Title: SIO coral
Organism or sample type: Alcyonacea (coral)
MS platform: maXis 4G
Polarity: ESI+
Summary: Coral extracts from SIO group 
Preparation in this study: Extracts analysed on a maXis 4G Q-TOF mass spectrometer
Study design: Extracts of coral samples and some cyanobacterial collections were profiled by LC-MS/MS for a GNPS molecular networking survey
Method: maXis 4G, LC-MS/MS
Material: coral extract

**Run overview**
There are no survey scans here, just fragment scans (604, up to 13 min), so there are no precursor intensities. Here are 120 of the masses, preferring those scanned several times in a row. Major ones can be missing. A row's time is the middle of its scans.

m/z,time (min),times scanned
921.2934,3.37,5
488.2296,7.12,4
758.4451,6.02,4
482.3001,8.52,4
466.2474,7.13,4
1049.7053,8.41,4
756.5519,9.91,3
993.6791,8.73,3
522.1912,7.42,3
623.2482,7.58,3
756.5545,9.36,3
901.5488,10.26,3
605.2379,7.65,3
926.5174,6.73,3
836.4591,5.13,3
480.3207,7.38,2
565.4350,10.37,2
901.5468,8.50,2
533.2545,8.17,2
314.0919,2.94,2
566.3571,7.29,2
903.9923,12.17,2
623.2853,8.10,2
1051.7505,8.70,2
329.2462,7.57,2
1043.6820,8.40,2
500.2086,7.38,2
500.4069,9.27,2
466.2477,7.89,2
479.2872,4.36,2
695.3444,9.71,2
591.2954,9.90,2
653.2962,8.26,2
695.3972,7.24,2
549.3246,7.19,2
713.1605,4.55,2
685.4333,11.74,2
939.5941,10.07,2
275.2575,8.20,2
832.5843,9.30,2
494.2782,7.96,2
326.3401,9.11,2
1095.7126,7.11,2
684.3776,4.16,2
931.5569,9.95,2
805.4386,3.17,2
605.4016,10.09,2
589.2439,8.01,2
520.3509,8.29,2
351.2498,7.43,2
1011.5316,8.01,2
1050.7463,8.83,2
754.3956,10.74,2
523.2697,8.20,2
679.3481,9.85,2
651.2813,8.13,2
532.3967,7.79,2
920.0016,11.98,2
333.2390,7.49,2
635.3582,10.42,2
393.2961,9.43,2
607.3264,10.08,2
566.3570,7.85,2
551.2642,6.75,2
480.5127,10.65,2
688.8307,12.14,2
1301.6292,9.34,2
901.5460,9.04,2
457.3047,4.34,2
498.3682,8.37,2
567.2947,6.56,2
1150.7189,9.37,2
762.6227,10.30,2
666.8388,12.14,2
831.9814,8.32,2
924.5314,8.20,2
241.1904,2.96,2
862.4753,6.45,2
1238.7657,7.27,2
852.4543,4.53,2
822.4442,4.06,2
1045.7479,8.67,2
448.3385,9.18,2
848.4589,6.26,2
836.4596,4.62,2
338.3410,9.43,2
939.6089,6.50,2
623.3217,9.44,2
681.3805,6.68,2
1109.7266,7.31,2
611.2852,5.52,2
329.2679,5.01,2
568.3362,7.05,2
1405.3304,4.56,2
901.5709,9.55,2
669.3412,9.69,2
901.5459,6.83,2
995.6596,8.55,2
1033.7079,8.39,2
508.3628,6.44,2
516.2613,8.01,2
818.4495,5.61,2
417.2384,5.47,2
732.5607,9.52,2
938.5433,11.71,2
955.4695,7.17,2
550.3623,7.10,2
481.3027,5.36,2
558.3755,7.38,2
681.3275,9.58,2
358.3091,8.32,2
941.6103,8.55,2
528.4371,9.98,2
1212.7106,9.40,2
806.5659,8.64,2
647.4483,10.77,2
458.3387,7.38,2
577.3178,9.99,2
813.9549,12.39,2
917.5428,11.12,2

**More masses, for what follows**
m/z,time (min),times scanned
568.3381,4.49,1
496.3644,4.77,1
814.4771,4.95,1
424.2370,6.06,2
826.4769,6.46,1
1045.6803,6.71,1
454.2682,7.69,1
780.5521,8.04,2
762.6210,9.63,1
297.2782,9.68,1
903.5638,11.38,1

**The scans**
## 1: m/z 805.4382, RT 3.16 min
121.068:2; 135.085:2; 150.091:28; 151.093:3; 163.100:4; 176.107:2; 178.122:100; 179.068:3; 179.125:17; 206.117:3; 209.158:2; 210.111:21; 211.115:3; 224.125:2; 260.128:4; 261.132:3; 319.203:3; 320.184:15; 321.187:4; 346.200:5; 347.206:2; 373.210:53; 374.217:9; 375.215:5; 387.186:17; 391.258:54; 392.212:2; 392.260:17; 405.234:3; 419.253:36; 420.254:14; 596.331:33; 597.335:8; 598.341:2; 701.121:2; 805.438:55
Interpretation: [M+H]+ of C44H60N4O10; a weak lead is Apratyramide, CCC(C)C(OC(=O)C(Cc1ccc(OC)cc1)N(C)C)C(=O)NC(C(=O)N(C)C(Cc1ccc(O)cc1)C(=O)N(C)C(Cc1ccc(O)cc1)C(=O)OC)C(C)C or something close to it.
Peak assignments:
  805.438: precursor
  596.331: C33H46N3O7+
  419.253: C23H35N2O5+
  391.258: C22H35N2O4+
  374.217: C18H32NO7+
  373.210: C21H29N2O4+
  346.200: C20H28NO4+
  320.184: C18H26NO4+
  210.111: C11H16NO3+
  178.122: C11H16NO+
  150.091: C9H12NO+

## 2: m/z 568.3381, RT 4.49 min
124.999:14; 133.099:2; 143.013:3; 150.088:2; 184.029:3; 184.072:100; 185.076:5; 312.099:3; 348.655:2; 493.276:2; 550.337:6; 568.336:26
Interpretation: Likely the lipid LPC 22:6 (C30H50NO7P, [M+H]+).
Peak assignments:
  568.336: precursor
  184.072: C5H15NO4P+
  124.999: C2H6O4P+

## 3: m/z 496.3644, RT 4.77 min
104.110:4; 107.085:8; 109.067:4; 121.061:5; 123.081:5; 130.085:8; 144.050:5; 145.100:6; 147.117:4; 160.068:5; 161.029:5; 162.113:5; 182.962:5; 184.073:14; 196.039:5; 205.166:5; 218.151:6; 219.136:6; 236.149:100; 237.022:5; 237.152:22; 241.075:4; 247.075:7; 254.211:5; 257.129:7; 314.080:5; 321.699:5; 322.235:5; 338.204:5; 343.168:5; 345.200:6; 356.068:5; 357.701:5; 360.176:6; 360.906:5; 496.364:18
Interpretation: lyso-DGTS or lyso-DGTA betaine lipid; LDGTS 18:3; C28H49NO6; [M+H]+. The chain is known only by its carbons and double bonds.
Peak assignments:
  496.364: precursor
  322.235: C19H32NO3+
  254.211: C15H28NO2+
  236.149: C10H22NO5+
  147.117: C11H15+
  145.100: C11H13+
  130.085: C6H12NO2+
  123.081: C8H11O+
  107.085: C8H11+

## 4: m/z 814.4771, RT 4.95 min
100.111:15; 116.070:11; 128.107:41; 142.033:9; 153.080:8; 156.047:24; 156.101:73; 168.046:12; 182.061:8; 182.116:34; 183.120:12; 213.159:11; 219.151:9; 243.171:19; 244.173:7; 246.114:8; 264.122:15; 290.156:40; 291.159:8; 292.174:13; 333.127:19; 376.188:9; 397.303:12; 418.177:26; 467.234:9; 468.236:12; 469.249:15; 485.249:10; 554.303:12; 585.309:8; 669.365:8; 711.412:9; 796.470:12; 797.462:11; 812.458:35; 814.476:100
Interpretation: [M+H]+ of C43H67N5O8S; a weak lead is Apratoxin S7, CCC(C)C1C(=O)N2CCCC2C(=O)OC(C(C)(C)C)CC(C)CC(O)CC2=NC(CCC(=O)NC(Cc3ccc(OC)cc3)C(=O)N(C)C(C)C(=O)N1C)CS2 or something close to it.
Structure candidates for C43H67N5O8S [M+H]+, most likely first:
  Apratoxin S7, CCC(C)C1C(=O)N2CCCC2C(=O)OC(C(C)(C)C)CC(C)CC(O)CC2=NC(CCC(=O)NC(Cc3ccc(OC)cc3)C(=O)N(C)C(C)C(=O)N1C)CS2: 0.26
  something else: 0.74
Peak assignments:
  814.476: precursor
  711.412: C39H59N4O6S+
  669.365: C36H53N4O6S+
  585.309: C31H45N4O5S+
  554.303: C31H44N3O4S+
  469.249: C27H37N2O3S+
  467.234: C27H35N2O3S+
  292.174: C13H26NO6+
  290.156: C17H24NOS+
  243.171: C15H21N3+•
  213.159: C11H21N2O2+
  182.116: C10H16NO2+
  168.046: C8H10NOS+
  156.101: C8H14NO2+
  156.047: C7H10NOS+
  142.033: C6H8NOS+
  128.107: C7H14NO+
  116.070: C5H10NO2+

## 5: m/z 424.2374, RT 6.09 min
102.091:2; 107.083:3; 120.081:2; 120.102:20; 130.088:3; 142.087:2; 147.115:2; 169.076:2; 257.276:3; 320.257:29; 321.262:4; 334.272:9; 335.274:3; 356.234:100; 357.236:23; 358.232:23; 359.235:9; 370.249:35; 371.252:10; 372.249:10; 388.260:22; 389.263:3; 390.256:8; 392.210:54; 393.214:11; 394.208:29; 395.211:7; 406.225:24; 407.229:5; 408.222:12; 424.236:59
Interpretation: Likely Columbamide C, COCC(CO)N(C)C(=O)CCC=CCCCCC(Cl)CCCCCCCl or a close isomer (C21H39Cl2NO3, [M+H]+).
Structure candidates for C21H39Cl2NO3 [M+H]+, most likely first:
  Columbamide C, COCC(CO)N(C)C(=O)CCC=CCCCCC(Cl)CCCCCCCl: 0.37
  something else: 0.63
Peak assignments:
  424.236: precursor
  406.225: C21H38Cl2NO2+ (H2O lost)
  392.210: C20H36Cl2NO2+ (CH4O lost)
  388.260: C21H39ClNO3+ (HCl lost)
  370.249: C21H37ClNO2+
  356.234: C20H35ClNO2+
  120.102: C5H14NO2+

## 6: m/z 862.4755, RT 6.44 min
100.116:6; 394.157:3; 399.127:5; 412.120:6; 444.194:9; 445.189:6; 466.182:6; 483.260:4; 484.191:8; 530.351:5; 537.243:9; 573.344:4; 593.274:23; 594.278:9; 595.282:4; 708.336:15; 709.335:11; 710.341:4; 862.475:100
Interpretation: [M+Na]+ of C45H69N5O8S; a weak lead is Apratoxin A, CCC(C)C1C(=O)N2CCCC2C(=O)OC(C(C)(C)C)CC(C)CC(O)C(C)C2=NC(C=C(C)C(=O)NC(Cc3ccc(OC)cc3)C(=O)N(C)C(C)C(=O)N1C)CS2 or something close to it. Class: Peptidomimetics. This ion alone may not settle the call.
Peak assignments:
  862.475: precursor
  708.336: C35H51N5NaO7S+
  593.274: C30H42N4NaO5S+

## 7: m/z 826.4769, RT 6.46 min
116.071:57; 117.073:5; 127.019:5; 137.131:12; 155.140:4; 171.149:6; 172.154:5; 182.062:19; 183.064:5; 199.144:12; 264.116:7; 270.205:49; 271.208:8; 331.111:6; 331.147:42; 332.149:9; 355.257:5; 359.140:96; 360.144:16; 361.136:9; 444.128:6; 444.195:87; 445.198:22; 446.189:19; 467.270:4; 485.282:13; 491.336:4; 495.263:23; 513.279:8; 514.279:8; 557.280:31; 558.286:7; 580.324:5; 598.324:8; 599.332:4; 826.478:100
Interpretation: [M+H]+ of C44H67N5O8S; a weak lead is COc1ccc(CC2NC(=O)C(C)=CC3CSC(=N3)C(C)C(O)CC(C)CC(C(C)(C)C)OC(=O)C3CCCN3C(=O)C(C(C)C)N(C)C(=O)C(C)N(C)C2=O)cc1 or something close to it. Class: Peptidomimetics.
Peak assignments:
  826.478: precursor
  580.324: C34H46NO7+
  558.286: C31H44NO6S+
  557.280: C29H41N4O5S+
  513.279: C34H41O2S+
  495.263: C24H39N4O5S+
  355.257: C19H35N2O4+
  270.205: C15H28NO3+
  264.116: C13H18N3OS+
  199.144: C10H19N2O2+
  182.062: C7H10N4S+•
  171.149: C9H19N2O+
  116.071: C5H10NO2+

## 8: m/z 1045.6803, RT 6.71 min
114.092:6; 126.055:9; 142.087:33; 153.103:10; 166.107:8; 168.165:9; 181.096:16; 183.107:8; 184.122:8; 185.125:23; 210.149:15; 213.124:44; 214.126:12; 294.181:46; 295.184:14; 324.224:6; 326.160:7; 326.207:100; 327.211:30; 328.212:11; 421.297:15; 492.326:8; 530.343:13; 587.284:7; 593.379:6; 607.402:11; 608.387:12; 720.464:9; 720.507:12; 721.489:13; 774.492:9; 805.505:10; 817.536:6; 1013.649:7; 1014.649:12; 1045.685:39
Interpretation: [M+H]+ of C55H92N6O13; a weak lead is Norlyngbyastatin 2, CCC1CCCC(O)C(C)C(=O)OC(C)C(C)CC=C(C)C(=O)CC(=O)N(C)C(C(C)CC)C(=O)N(C)C(C(C)C)C(=O)N(C)C(COC)C(=O)N2CCCC2C(=O)N(C)C(C(C)C)C(=O)N2CCCC2C(=O)O1 or something close to it. This scan alone may not settle the call.
Peak assignments:
  1045.685: precursor
  1013.649: C54H89N6O12+ (CH4O lost)
  817.536: C42H77N2O13+
  326.207: C16H28N3O4+
  324.224: C12H30N5O5+
  294.181: C15H24N3O3+
  210.149: C12H20NO2+
  181.096: C9H13N2O2+
  142.087: C7H12NO2+
  126.055: C6H8NO2+
  114.092: C6H12NO+

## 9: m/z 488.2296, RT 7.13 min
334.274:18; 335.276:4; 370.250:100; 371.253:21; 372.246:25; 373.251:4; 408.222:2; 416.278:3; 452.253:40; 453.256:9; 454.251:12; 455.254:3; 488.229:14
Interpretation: Formula C23H41Cl2NO4, ion [M+Na]+. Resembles Columbamide A (COCC(COC(C)=O)N(C)C(=O)CCC=CCCCCC(Cl)CCCCCCCl) but not peak for peak; possibly an isomer. Chain, branch and double-bond positions are not determined.
Peak assignments:
  488.229: precursor
  452.253: C23H40ClNNaO4+ (HCl lost)
  370.250: C21H37ClNO2+
  334.274: C21H36NO2+

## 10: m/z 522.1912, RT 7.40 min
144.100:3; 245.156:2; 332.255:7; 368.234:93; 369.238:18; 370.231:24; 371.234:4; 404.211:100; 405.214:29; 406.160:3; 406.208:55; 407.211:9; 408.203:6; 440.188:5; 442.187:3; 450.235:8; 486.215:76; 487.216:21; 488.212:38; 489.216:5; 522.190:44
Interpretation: Likely Columbamide B, COCC(COC(C)=O)N(C)C(=O)CCC=CCCCCC(Cl)CCCCCC(Cl)Cl or a close isomer (C23H40Cl3NO4, [M+Na]+).
Structure candidates for C23H40Cl3NO4 [M+Na]+, most likely first:
  Columbamide B, COCC(COC(C)=O)N(C)C(=O)CCC=CCCCCC(Cl)CCCCCC(Cl)Cl: 0.33
  something else: 0.67
Peak assignments:
  522.190: precursor
  486.215: C23H39Cl2NNaO4+ (HCl lost)
  440.188: C21H37Cl3NO2+ (C2H3NaO2 lost)
  408.203: C18H37Cl2NNaO3+
  404.211: C21H36Cl2NO2+
  368.234: C21H35ClNO2+

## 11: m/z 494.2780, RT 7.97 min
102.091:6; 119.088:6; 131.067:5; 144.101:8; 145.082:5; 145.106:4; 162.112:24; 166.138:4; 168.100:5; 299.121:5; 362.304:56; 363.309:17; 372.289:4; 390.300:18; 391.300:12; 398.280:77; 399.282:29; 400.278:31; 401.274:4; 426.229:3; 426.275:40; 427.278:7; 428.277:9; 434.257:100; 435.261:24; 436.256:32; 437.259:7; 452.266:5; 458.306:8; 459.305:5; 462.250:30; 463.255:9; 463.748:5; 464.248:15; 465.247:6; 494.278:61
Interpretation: [M+H]+ of C25H45Cl2NO4; a weak lead is Columbamide F, COCC(COC(C)=O)N(C)C(=O)CCC=CCCCCC(Cl)CCCCCCCCCl or something close to it.
Structure candidates for C25H45Cl2NO4 [M+H]+, most likely first:
  Columbamide F, COCC(COC(C)=O)N(C)C(=O)CCC=CCCCCC(Cl)CCCCCCCCCl: 0.40
  something else: 0.60
Peak assignments:
  494.278: precursor
  462.250: C24H42Cl2NO3+ (CH4O lost)
  452.266: C23H44Cl2NO3+ (C2H2O lost)
  434.257: C23H42Cl2NO2+ (C2H4O2 lost)
  426.275: C24H41ClNO3+
  398.280: C23H41ClNO2+ (C2H5ClO2 lost)
  391.300: C25H42ClN+•
  362.304: C23H40NO2+
  162.112: C7H16NO3+
  144.101: C7H14NO2+
  102.091: C5H12NO+

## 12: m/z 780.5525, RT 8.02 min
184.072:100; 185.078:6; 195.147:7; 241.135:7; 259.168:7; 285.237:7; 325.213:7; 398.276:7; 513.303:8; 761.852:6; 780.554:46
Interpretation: Lipid: PC 36:5 (C44H78NO8P, [M+H]+).
Peak assignments:
  780.554: precursor
  325.213: C15H34O5P+
  259.168: C17H23O2+
  184.072: C5H15NO4P+

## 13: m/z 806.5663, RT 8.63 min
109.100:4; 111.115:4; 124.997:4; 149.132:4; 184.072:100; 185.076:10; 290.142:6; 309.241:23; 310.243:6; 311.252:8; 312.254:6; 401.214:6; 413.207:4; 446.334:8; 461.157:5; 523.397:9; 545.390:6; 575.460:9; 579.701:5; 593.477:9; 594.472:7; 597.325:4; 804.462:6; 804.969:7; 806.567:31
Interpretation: phosphatidylcholine; PC 38:6; C46H80NO8P; [M+H]+.
Peak assignments:
  806.567: precursor
  413.207: C21H34O6P+
  312.254: C18H34NO3+
  309.241: C19H33O3+
  184.072: C5H15NO4P+
  149.132: C11H17+
  109.100: C8H13+

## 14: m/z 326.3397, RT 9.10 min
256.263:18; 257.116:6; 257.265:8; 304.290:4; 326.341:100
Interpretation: Likely amylamine-C16:0, CCCCCCCCCCCCCCCC(=O)NCCCCC or a close isomer (C21H43NO, [M+H]+).

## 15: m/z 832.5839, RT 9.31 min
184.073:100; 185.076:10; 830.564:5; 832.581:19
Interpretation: Level 3: PC 40:7 | C48H82NO8P | [M+H]+.
Peak assignments:
  832.581: precursor
  184.073: C5H15NO4P+

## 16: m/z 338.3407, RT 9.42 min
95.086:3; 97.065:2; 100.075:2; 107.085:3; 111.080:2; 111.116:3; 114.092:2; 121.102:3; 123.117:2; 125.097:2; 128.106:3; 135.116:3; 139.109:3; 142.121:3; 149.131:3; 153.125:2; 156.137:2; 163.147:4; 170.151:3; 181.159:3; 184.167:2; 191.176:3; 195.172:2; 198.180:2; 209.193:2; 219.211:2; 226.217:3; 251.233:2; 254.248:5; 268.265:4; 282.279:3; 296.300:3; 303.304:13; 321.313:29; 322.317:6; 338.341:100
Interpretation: A weak lead: FA 22:1 amide, C22H43NO, [M+H]+.
Peak assignments:
  338.341: precursor
  321.313: C22H41O+ (NH3 lost)
  303.304: C22H39+ (H2O + NH3 lost)
  282.279: C18H36NO+ (C4H8 lost)
  254.248: C16H32NO+ (C6H12 lost)
  226.217: C14H28NO+
  163.147: C12H19+
  156.137: C9H18NO+
  135.116: C10H15+
  128.106: C7H14NO+
  123.117: C9H15+
  121.102: C9H13+
  111.116: C8H15+
  111.080: C7H11O+
  107.085: C8H11+
  100.075: C5H10NO+
  97.065: C6H9O+

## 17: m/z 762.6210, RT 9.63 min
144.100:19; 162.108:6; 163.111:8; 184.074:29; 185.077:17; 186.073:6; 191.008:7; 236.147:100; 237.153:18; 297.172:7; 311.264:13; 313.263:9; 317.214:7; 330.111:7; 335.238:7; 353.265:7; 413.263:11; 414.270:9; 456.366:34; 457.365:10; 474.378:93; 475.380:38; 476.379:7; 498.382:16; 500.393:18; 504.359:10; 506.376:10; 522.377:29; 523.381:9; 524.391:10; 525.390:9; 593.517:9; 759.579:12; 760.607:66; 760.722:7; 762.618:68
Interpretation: DGTS or DGTA betaine lipid; DGTS 36:3; C46H83NO7; [M+H]+.
Peak assignments:
  762.618: precursor
  524.391: C30H54NO6+
  522.377: C30H52NO6+
  500.393: C28H54NO6+
  474.378: C26H52NO6+
  457.365: C30H49O3+
  456.366: C26H50NO5+
  236.147: C10H22NO5+
  163.111: C11H15O+

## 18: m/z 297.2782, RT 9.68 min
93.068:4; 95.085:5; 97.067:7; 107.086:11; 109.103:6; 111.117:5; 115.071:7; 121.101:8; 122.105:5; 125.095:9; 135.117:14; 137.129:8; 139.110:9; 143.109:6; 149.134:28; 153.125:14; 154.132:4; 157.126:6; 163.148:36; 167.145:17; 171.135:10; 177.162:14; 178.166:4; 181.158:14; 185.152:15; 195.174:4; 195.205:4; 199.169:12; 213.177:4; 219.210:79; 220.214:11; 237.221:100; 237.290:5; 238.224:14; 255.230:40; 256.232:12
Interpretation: A weak lead: FA 16:1 ester of isopropanol, C19H36O2, [M+H]+.
Peak assignments:
  255.230: C16H31O2+ (C3H6 lost)
  237.221: C16H29O+ (C3H8O lost)
  219.210: C16H27+
  199.169: C12H23O2+ (C7H14 lost)
  195.174: C13H23O+
  185.152: C11H21O2+
  181.158: C12H21O+
  163.148: C12H19+
  135.117: C10H15+
  125.095: C8H13O+
  121.101: C9H13+
  111.117: C8H15+
  107.086: C8H11+
  95.085: C7H11+

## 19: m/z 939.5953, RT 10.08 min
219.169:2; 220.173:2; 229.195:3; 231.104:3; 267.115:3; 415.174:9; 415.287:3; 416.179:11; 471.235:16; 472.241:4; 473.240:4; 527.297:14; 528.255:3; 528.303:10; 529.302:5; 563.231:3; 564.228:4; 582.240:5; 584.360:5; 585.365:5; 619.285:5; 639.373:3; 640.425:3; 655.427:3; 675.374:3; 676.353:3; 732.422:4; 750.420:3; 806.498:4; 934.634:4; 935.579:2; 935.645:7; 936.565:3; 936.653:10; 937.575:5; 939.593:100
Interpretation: [M+Na]+ of C56H84O10; a weak lead is CC(C)(C)c1cc(CCC(=O)OCC(CO)(COC(=O)CCc2cc(C(C)(C)C)c(O)c(C(C)(C)C)c2)COC(=O)CCc2cc(C(C)(C)C)c(O)c(C(C)(C)C)c2)cc(C(C)(C)C)c1O or something close to it. This scan alone may not settle the call.
Structure candidates for C56H84O10 [M+Na]+, most likely first:
  CC(C)(C)c1cc(CCC(=O)OCC(CO)(COC(=O)CCc2cc(C(C)(C)C)c(O)c(C(C)(C)C)c2)COC(=O)CCc2cc(C(C)(C)C)c(O)c(C(C)(C)C)c2)cc(C(C)(C)C)c1O: 0.31
  COCC(COC(=O)CCc1cc(C(C)C)c(O)c(C(C)(C)C)c1)(COC(=O)CCc1cc(C(C)(C)C)c(O)c(C(C)(C)C)c1)COC(=O)CCc1cc(C(C)(C)C)c(O)c(C(C)(C)C)c1: 0.05
  something else: 0.64
Peak assignments:
  939.593: precursor
  806.498: C48H70O10+•
  676.353: C38H53NaO9+•
  582.240: C30H39NaO10+•
  528.303: C29H45NaO7+•
  416.179: C21H29NaO7+•
  415.174: C23H27O7+
  267.115: C21H15+
  229.195: C17H25+

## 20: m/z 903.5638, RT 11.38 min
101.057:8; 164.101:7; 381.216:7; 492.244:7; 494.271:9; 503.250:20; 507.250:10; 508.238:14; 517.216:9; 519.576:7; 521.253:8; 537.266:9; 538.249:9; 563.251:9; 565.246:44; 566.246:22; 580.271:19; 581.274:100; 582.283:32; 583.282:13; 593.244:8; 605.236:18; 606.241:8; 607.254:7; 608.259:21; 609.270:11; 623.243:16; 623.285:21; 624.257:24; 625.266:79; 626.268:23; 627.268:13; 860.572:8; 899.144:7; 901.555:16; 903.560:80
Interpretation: [M+H]+ of C55H74N4O7; a weak lead is C=Cc1c(C)c2cc3nc(c4c5nc(cc6[nH]c(cc1[nH]2)c(C)c6CC)C(C)=C5C(=O)OC4(O)C(=O)OC)C(CCC(=O)OCC=C(C)CCCC(C)CCCC(C)CCCC(C)C)C3C or something close to it. This scan alone may not settle the call.
Peak assignments:
  903.560: precursor
  625.266: C35H37N4O7+
  624.257: C35H36N4O7+•
  623.285: C36H39N4O6+
  609.270: C35H37N4O6+
  608.259: C37H38NO7+
  607.254: C35H35N4O6+
  605.236: C35H33N4O6+
  582.283: C36H40NO6+
  581.274: C34H37N4O5+
  565.246: C35H35NO6+•
  508.238: C37H32O2+•
  492.244: C35H30N3+
  381.216: C23H29N2O3+

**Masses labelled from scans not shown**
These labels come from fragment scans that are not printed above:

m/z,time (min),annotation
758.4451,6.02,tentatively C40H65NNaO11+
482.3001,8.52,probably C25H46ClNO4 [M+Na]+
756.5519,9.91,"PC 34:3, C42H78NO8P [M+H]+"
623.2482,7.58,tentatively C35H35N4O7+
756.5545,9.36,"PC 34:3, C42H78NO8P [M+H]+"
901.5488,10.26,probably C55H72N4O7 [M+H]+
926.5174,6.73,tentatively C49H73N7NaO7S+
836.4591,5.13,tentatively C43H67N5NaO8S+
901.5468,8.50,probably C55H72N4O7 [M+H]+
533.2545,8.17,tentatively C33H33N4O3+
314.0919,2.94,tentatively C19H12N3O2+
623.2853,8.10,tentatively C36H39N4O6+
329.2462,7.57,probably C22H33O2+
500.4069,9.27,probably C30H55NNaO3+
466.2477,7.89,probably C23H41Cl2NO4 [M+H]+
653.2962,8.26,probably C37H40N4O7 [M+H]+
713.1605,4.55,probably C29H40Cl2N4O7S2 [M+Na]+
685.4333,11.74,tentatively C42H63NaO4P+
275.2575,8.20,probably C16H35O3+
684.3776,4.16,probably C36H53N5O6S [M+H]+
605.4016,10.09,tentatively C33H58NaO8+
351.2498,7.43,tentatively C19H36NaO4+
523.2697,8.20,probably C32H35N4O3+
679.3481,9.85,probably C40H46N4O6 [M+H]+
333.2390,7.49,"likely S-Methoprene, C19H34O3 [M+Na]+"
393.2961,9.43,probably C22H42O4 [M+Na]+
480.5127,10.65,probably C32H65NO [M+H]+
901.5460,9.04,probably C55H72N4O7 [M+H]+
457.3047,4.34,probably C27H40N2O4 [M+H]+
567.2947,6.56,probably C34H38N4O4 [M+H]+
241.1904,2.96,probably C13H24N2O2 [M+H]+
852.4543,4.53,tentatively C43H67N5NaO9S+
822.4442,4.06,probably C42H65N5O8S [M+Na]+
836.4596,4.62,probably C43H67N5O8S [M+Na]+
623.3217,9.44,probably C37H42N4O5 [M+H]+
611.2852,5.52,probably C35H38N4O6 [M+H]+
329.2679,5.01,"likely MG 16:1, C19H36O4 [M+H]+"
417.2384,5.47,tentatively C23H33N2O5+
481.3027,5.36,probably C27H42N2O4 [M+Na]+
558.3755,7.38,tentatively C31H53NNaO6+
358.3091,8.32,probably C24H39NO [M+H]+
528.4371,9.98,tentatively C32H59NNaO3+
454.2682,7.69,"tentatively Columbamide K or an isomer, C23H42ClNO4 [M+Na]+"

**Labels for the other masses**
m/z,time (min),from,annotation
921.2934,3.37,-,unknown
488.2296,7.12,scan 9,"tentatively Columbamide A or an isomer, C23H41Cl2NO4 [M+Na]+"
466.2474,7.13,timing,probably [M+H]+ of the molecule that gives 488.2296 (tentatively Columbamide A or an isomer)
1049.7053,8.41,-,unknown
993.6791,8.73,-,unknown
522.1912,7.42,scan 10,"likely Columbamide B or an isomer, C23H40Cl3NO4 [M+Na]+"
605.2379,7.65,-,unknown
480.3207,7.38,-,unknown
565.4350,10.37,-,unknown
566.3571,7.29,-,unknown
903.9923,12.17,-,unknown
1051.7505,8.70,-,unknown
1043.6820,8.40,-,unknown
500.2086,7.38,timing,probably [M+H]+ of the molecule that gives 522.1912 (likely Columbamide B or an isomer)
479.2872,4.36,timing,probably [M+Na]+ of the molecule that gives 457.3047 (C27H40N2O4)
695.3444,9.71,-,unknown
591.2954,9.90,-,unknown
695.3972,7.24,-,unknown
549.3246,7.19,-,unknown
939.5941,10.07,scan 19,"tentatively CC(C)(C)c1cc(CCC(=O)OCC(CO)(COC(=O)CCc2cc(C(C)(C)C)c(O)c(C(C)(C)C)c2)COC(=O)CCc2cc(C(C)(C)C)c(O)c(C(C)(C)C)c2)cc(C(C)(C)C)c1O or an isomer, C56H84O10 [M+Na]+, usually a lab contaminant"
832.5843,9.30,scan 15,"PC 40:7, C48H82NO8P [M+H]+"
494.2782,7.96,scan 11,"tentatively Columbamide F or an isomer, C25H45Cl2NO4 [M+H]+"
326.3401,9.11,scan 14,"likely amylamine-C16:0 or an isomer, C21H43NO [M+H]+, usually a lab contaminant"
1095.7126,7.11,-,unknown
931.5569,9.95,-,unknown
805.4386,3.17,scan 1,"tentatively Apratyramide or an isomer, C44H60N4O10 [M+H]+"
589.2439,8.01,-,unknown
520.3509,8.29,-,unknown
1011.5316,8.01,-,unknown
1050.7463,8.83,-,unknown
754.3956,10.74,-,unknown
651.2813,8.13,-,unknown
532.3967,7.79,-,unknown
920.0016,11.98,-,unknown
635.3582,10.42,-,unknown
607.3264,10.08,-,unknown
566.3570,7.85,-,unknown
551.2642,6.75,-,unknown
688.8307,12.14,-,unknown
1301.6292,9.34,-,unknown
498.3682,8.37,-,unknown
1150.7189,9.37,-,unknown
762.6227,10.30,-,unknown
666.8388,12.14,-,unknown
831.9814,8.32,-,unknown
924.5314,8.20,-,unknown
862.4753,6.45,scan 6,"tentatively Apratoxin A or an isomer, C45H69N5O8S [M+Na]+"
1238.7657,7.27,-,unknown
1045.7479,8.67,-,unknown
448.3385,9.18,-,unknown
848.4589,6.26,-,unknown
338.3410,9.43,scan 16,"tentatively FA 22:1 amide, C22H43NO [M+H]+, usually a lab contaminant"
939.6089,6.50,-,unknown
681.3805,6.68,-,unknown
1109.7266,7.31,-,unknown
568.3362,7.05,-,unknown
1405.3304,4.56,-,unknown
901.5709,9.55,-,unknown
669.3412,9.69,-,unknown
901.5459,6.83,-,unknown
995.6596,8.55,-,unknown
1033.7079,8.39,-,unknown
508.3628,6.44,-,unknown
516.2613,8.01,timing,probably [M+Na]+ of the molecule that gives 494.2782 (tentatively Columbamide F or an isomer)
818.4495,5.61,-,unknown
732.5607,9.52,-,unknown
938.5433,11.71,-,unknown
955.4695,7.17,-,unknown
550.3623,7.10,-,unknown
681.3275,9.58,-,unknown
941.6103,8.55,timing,probably [2M+Na]+ of the molecule that gives 482.3001 (C25H46ClNO4)
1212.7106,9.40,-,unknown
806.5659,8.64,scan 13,"PC 38:6, C46H80NO8P [M+H]+"
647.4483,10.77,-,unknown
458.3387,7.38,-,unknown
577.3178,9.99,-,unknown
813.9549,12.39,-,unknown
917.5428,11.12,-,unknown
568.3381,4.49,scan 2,"likely LPC 22:6, C30H50NO7P [M+H]+"
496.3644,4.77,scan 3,"LDGTS 18:3, C28H49NO6 [M+H]+"
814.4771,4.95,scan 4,"tentatively Apratoxin S7 or an isomer, C43H67N5O8S [M+H]+"
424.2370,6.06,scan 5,"likely Columbamide C or an isomer, C21H39Cl2NO3 [M+H]+"
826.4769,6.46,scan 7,"tentatively COc1ccc(CC2NC(=O)C(C)=CC3CSC(=N3)C(C)C(O)CC(C)CC(C(C)(C)C)OC(=O)C3CCCN3C(=O)C(C(C)C)N(C)C(=O)C(C)N(C)C2=O)cc1 or an isomer, C44H67N5O8S [M+H]+"
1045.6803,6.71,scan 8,"tentatively Norlyngbyastatin 2 or an isomer, C55H92N6O13 [M+H]+"
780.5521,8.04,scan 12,"PC 36:5, C44H78NO8P [M+H]+"
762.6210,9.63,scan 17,"DGTS 36:3, C46H83NO7 [M+H]+"
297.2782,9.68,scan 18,"tentatively FA 16:1 ester of isopropanol, C19H36O2 [M+H]+"
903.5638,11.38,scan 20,"tentatively C=Cc1c(C)c2cc3nc(c4c5nc(cc6[nH]c(cc1[nH]2)c(C)c6CC)C(C)=C5C(=O)OC4(O)C(=O)OC)C(CCC(=O)OCC=C(C)CCCC(C)CCCC(C)CCCC(C)C)C3C or an isomer, C55H74N4O7 [M+H]+"

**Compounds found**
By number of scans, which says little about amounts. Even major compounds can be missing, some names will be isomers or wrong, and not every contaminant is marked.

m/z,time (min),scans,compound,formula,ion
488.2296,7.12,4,tentatively Columbamide A or an isomer,C23H41Cl2NO4,[M+Na]+
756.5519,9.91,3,PC 34:3,C42H78NO8P,[M+H]+
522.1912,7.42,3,likely Columbamide B or an isomer,C23H40Cl3NO4,[M+Na]+
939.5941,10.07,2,"tentatively CC(C)(C)c1cc(CCC(=O)OCC(CO)(COC(=O)CCc2cc(C(C)(C)C)c(O)c(C(C)(C)C)c2)COC(=O)CCc2cc(C(C)(C)C)c(O)c(C(C)(C)C)c2)cc(C(C)(C)C)c1O or an isomer, usually a lab contaminant",C56H84O10,[M+Na]+
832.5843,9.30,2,PC 40:7,C48H82NO8P,[M+H]+
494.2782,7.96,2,tentatively Columbamide F or an isomer,C25H45Cl2NO4,[M+H]+
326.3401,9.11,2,"likely amylamine-C16:0 or an isomer, usually a lab contaminant",C21H43NO,[M+H]+
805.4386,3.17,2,tentatively Apratyramide or an isomer,C44H60N4O10,[M+H]+
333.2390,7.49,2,likely S-Methoprene,C19H34O3,[M+Na]+
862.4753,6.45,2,tentatively Apratoxin A or an isomer,C45H69N5O8S,[M+Na]+
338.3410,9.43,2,"tentatively FA 22:1 amide, usually a lab contaminant",C22H43NO,[M+H]+
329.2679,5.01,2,likely MG 16:1,C19H36O4,[M+H]+
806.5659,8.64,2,PC 38:6,C46H80NO8P,[M+H]+
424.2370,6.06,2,likely Columbamide C or an isomer,C21H39Cl2NO3,[M+H]+
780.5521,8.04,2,PC 36:5,C44H78NO8P,[M+H]+
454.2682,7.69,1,tentatively Columbamide K or an isomer,C23H42ClNO4,[M+Na]+
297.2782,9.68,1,tentatively FA 16:1 ester of isopropanol,C19H36O2,[M+H]+
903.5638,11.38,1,tentatively C=Cc1c(C)c2cc3nc(c4c5nc(cc6[nH]c(cc1[nH]2)c(C)c6CC)C(C)=C5C(=O)OC4(O)C(=O)OC)C(CCC(=O)OCC=C(C)CCCC(C)CCCC(C)CCCC(C)C)C3C or an isomer,C55H74N4O7,[M+H]+
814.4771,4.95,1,tentatively Apratoxin S7 or an isomer,C43H67N5O8S,[M+H]+
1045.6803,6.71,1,tentatively Norlyngbyastatin 2 or an isomer,C55H92N6O13,[M+H]+
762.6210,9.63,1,DGTS 36:3,C46H83NO7,[M+H]+
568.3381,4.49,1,likely LPC 22:6,C30H50NO7P,[M+H]+
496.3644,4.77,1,LDGTS 18:3,C28H49NO6,[M+H]+
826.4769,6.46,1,tentatively COc1ccc(CC2NC(=O)C(C)=CC3CSC(=N3)C(C)C(O)CC(C)CC(C(C)(C)C)OC(=O)C3CCCN3C(=O)C(C(C)C)N(C)C(=O)C(C)N(C)C2=O)cc1 or an isomer,C44H67N5O8S,[M+H]+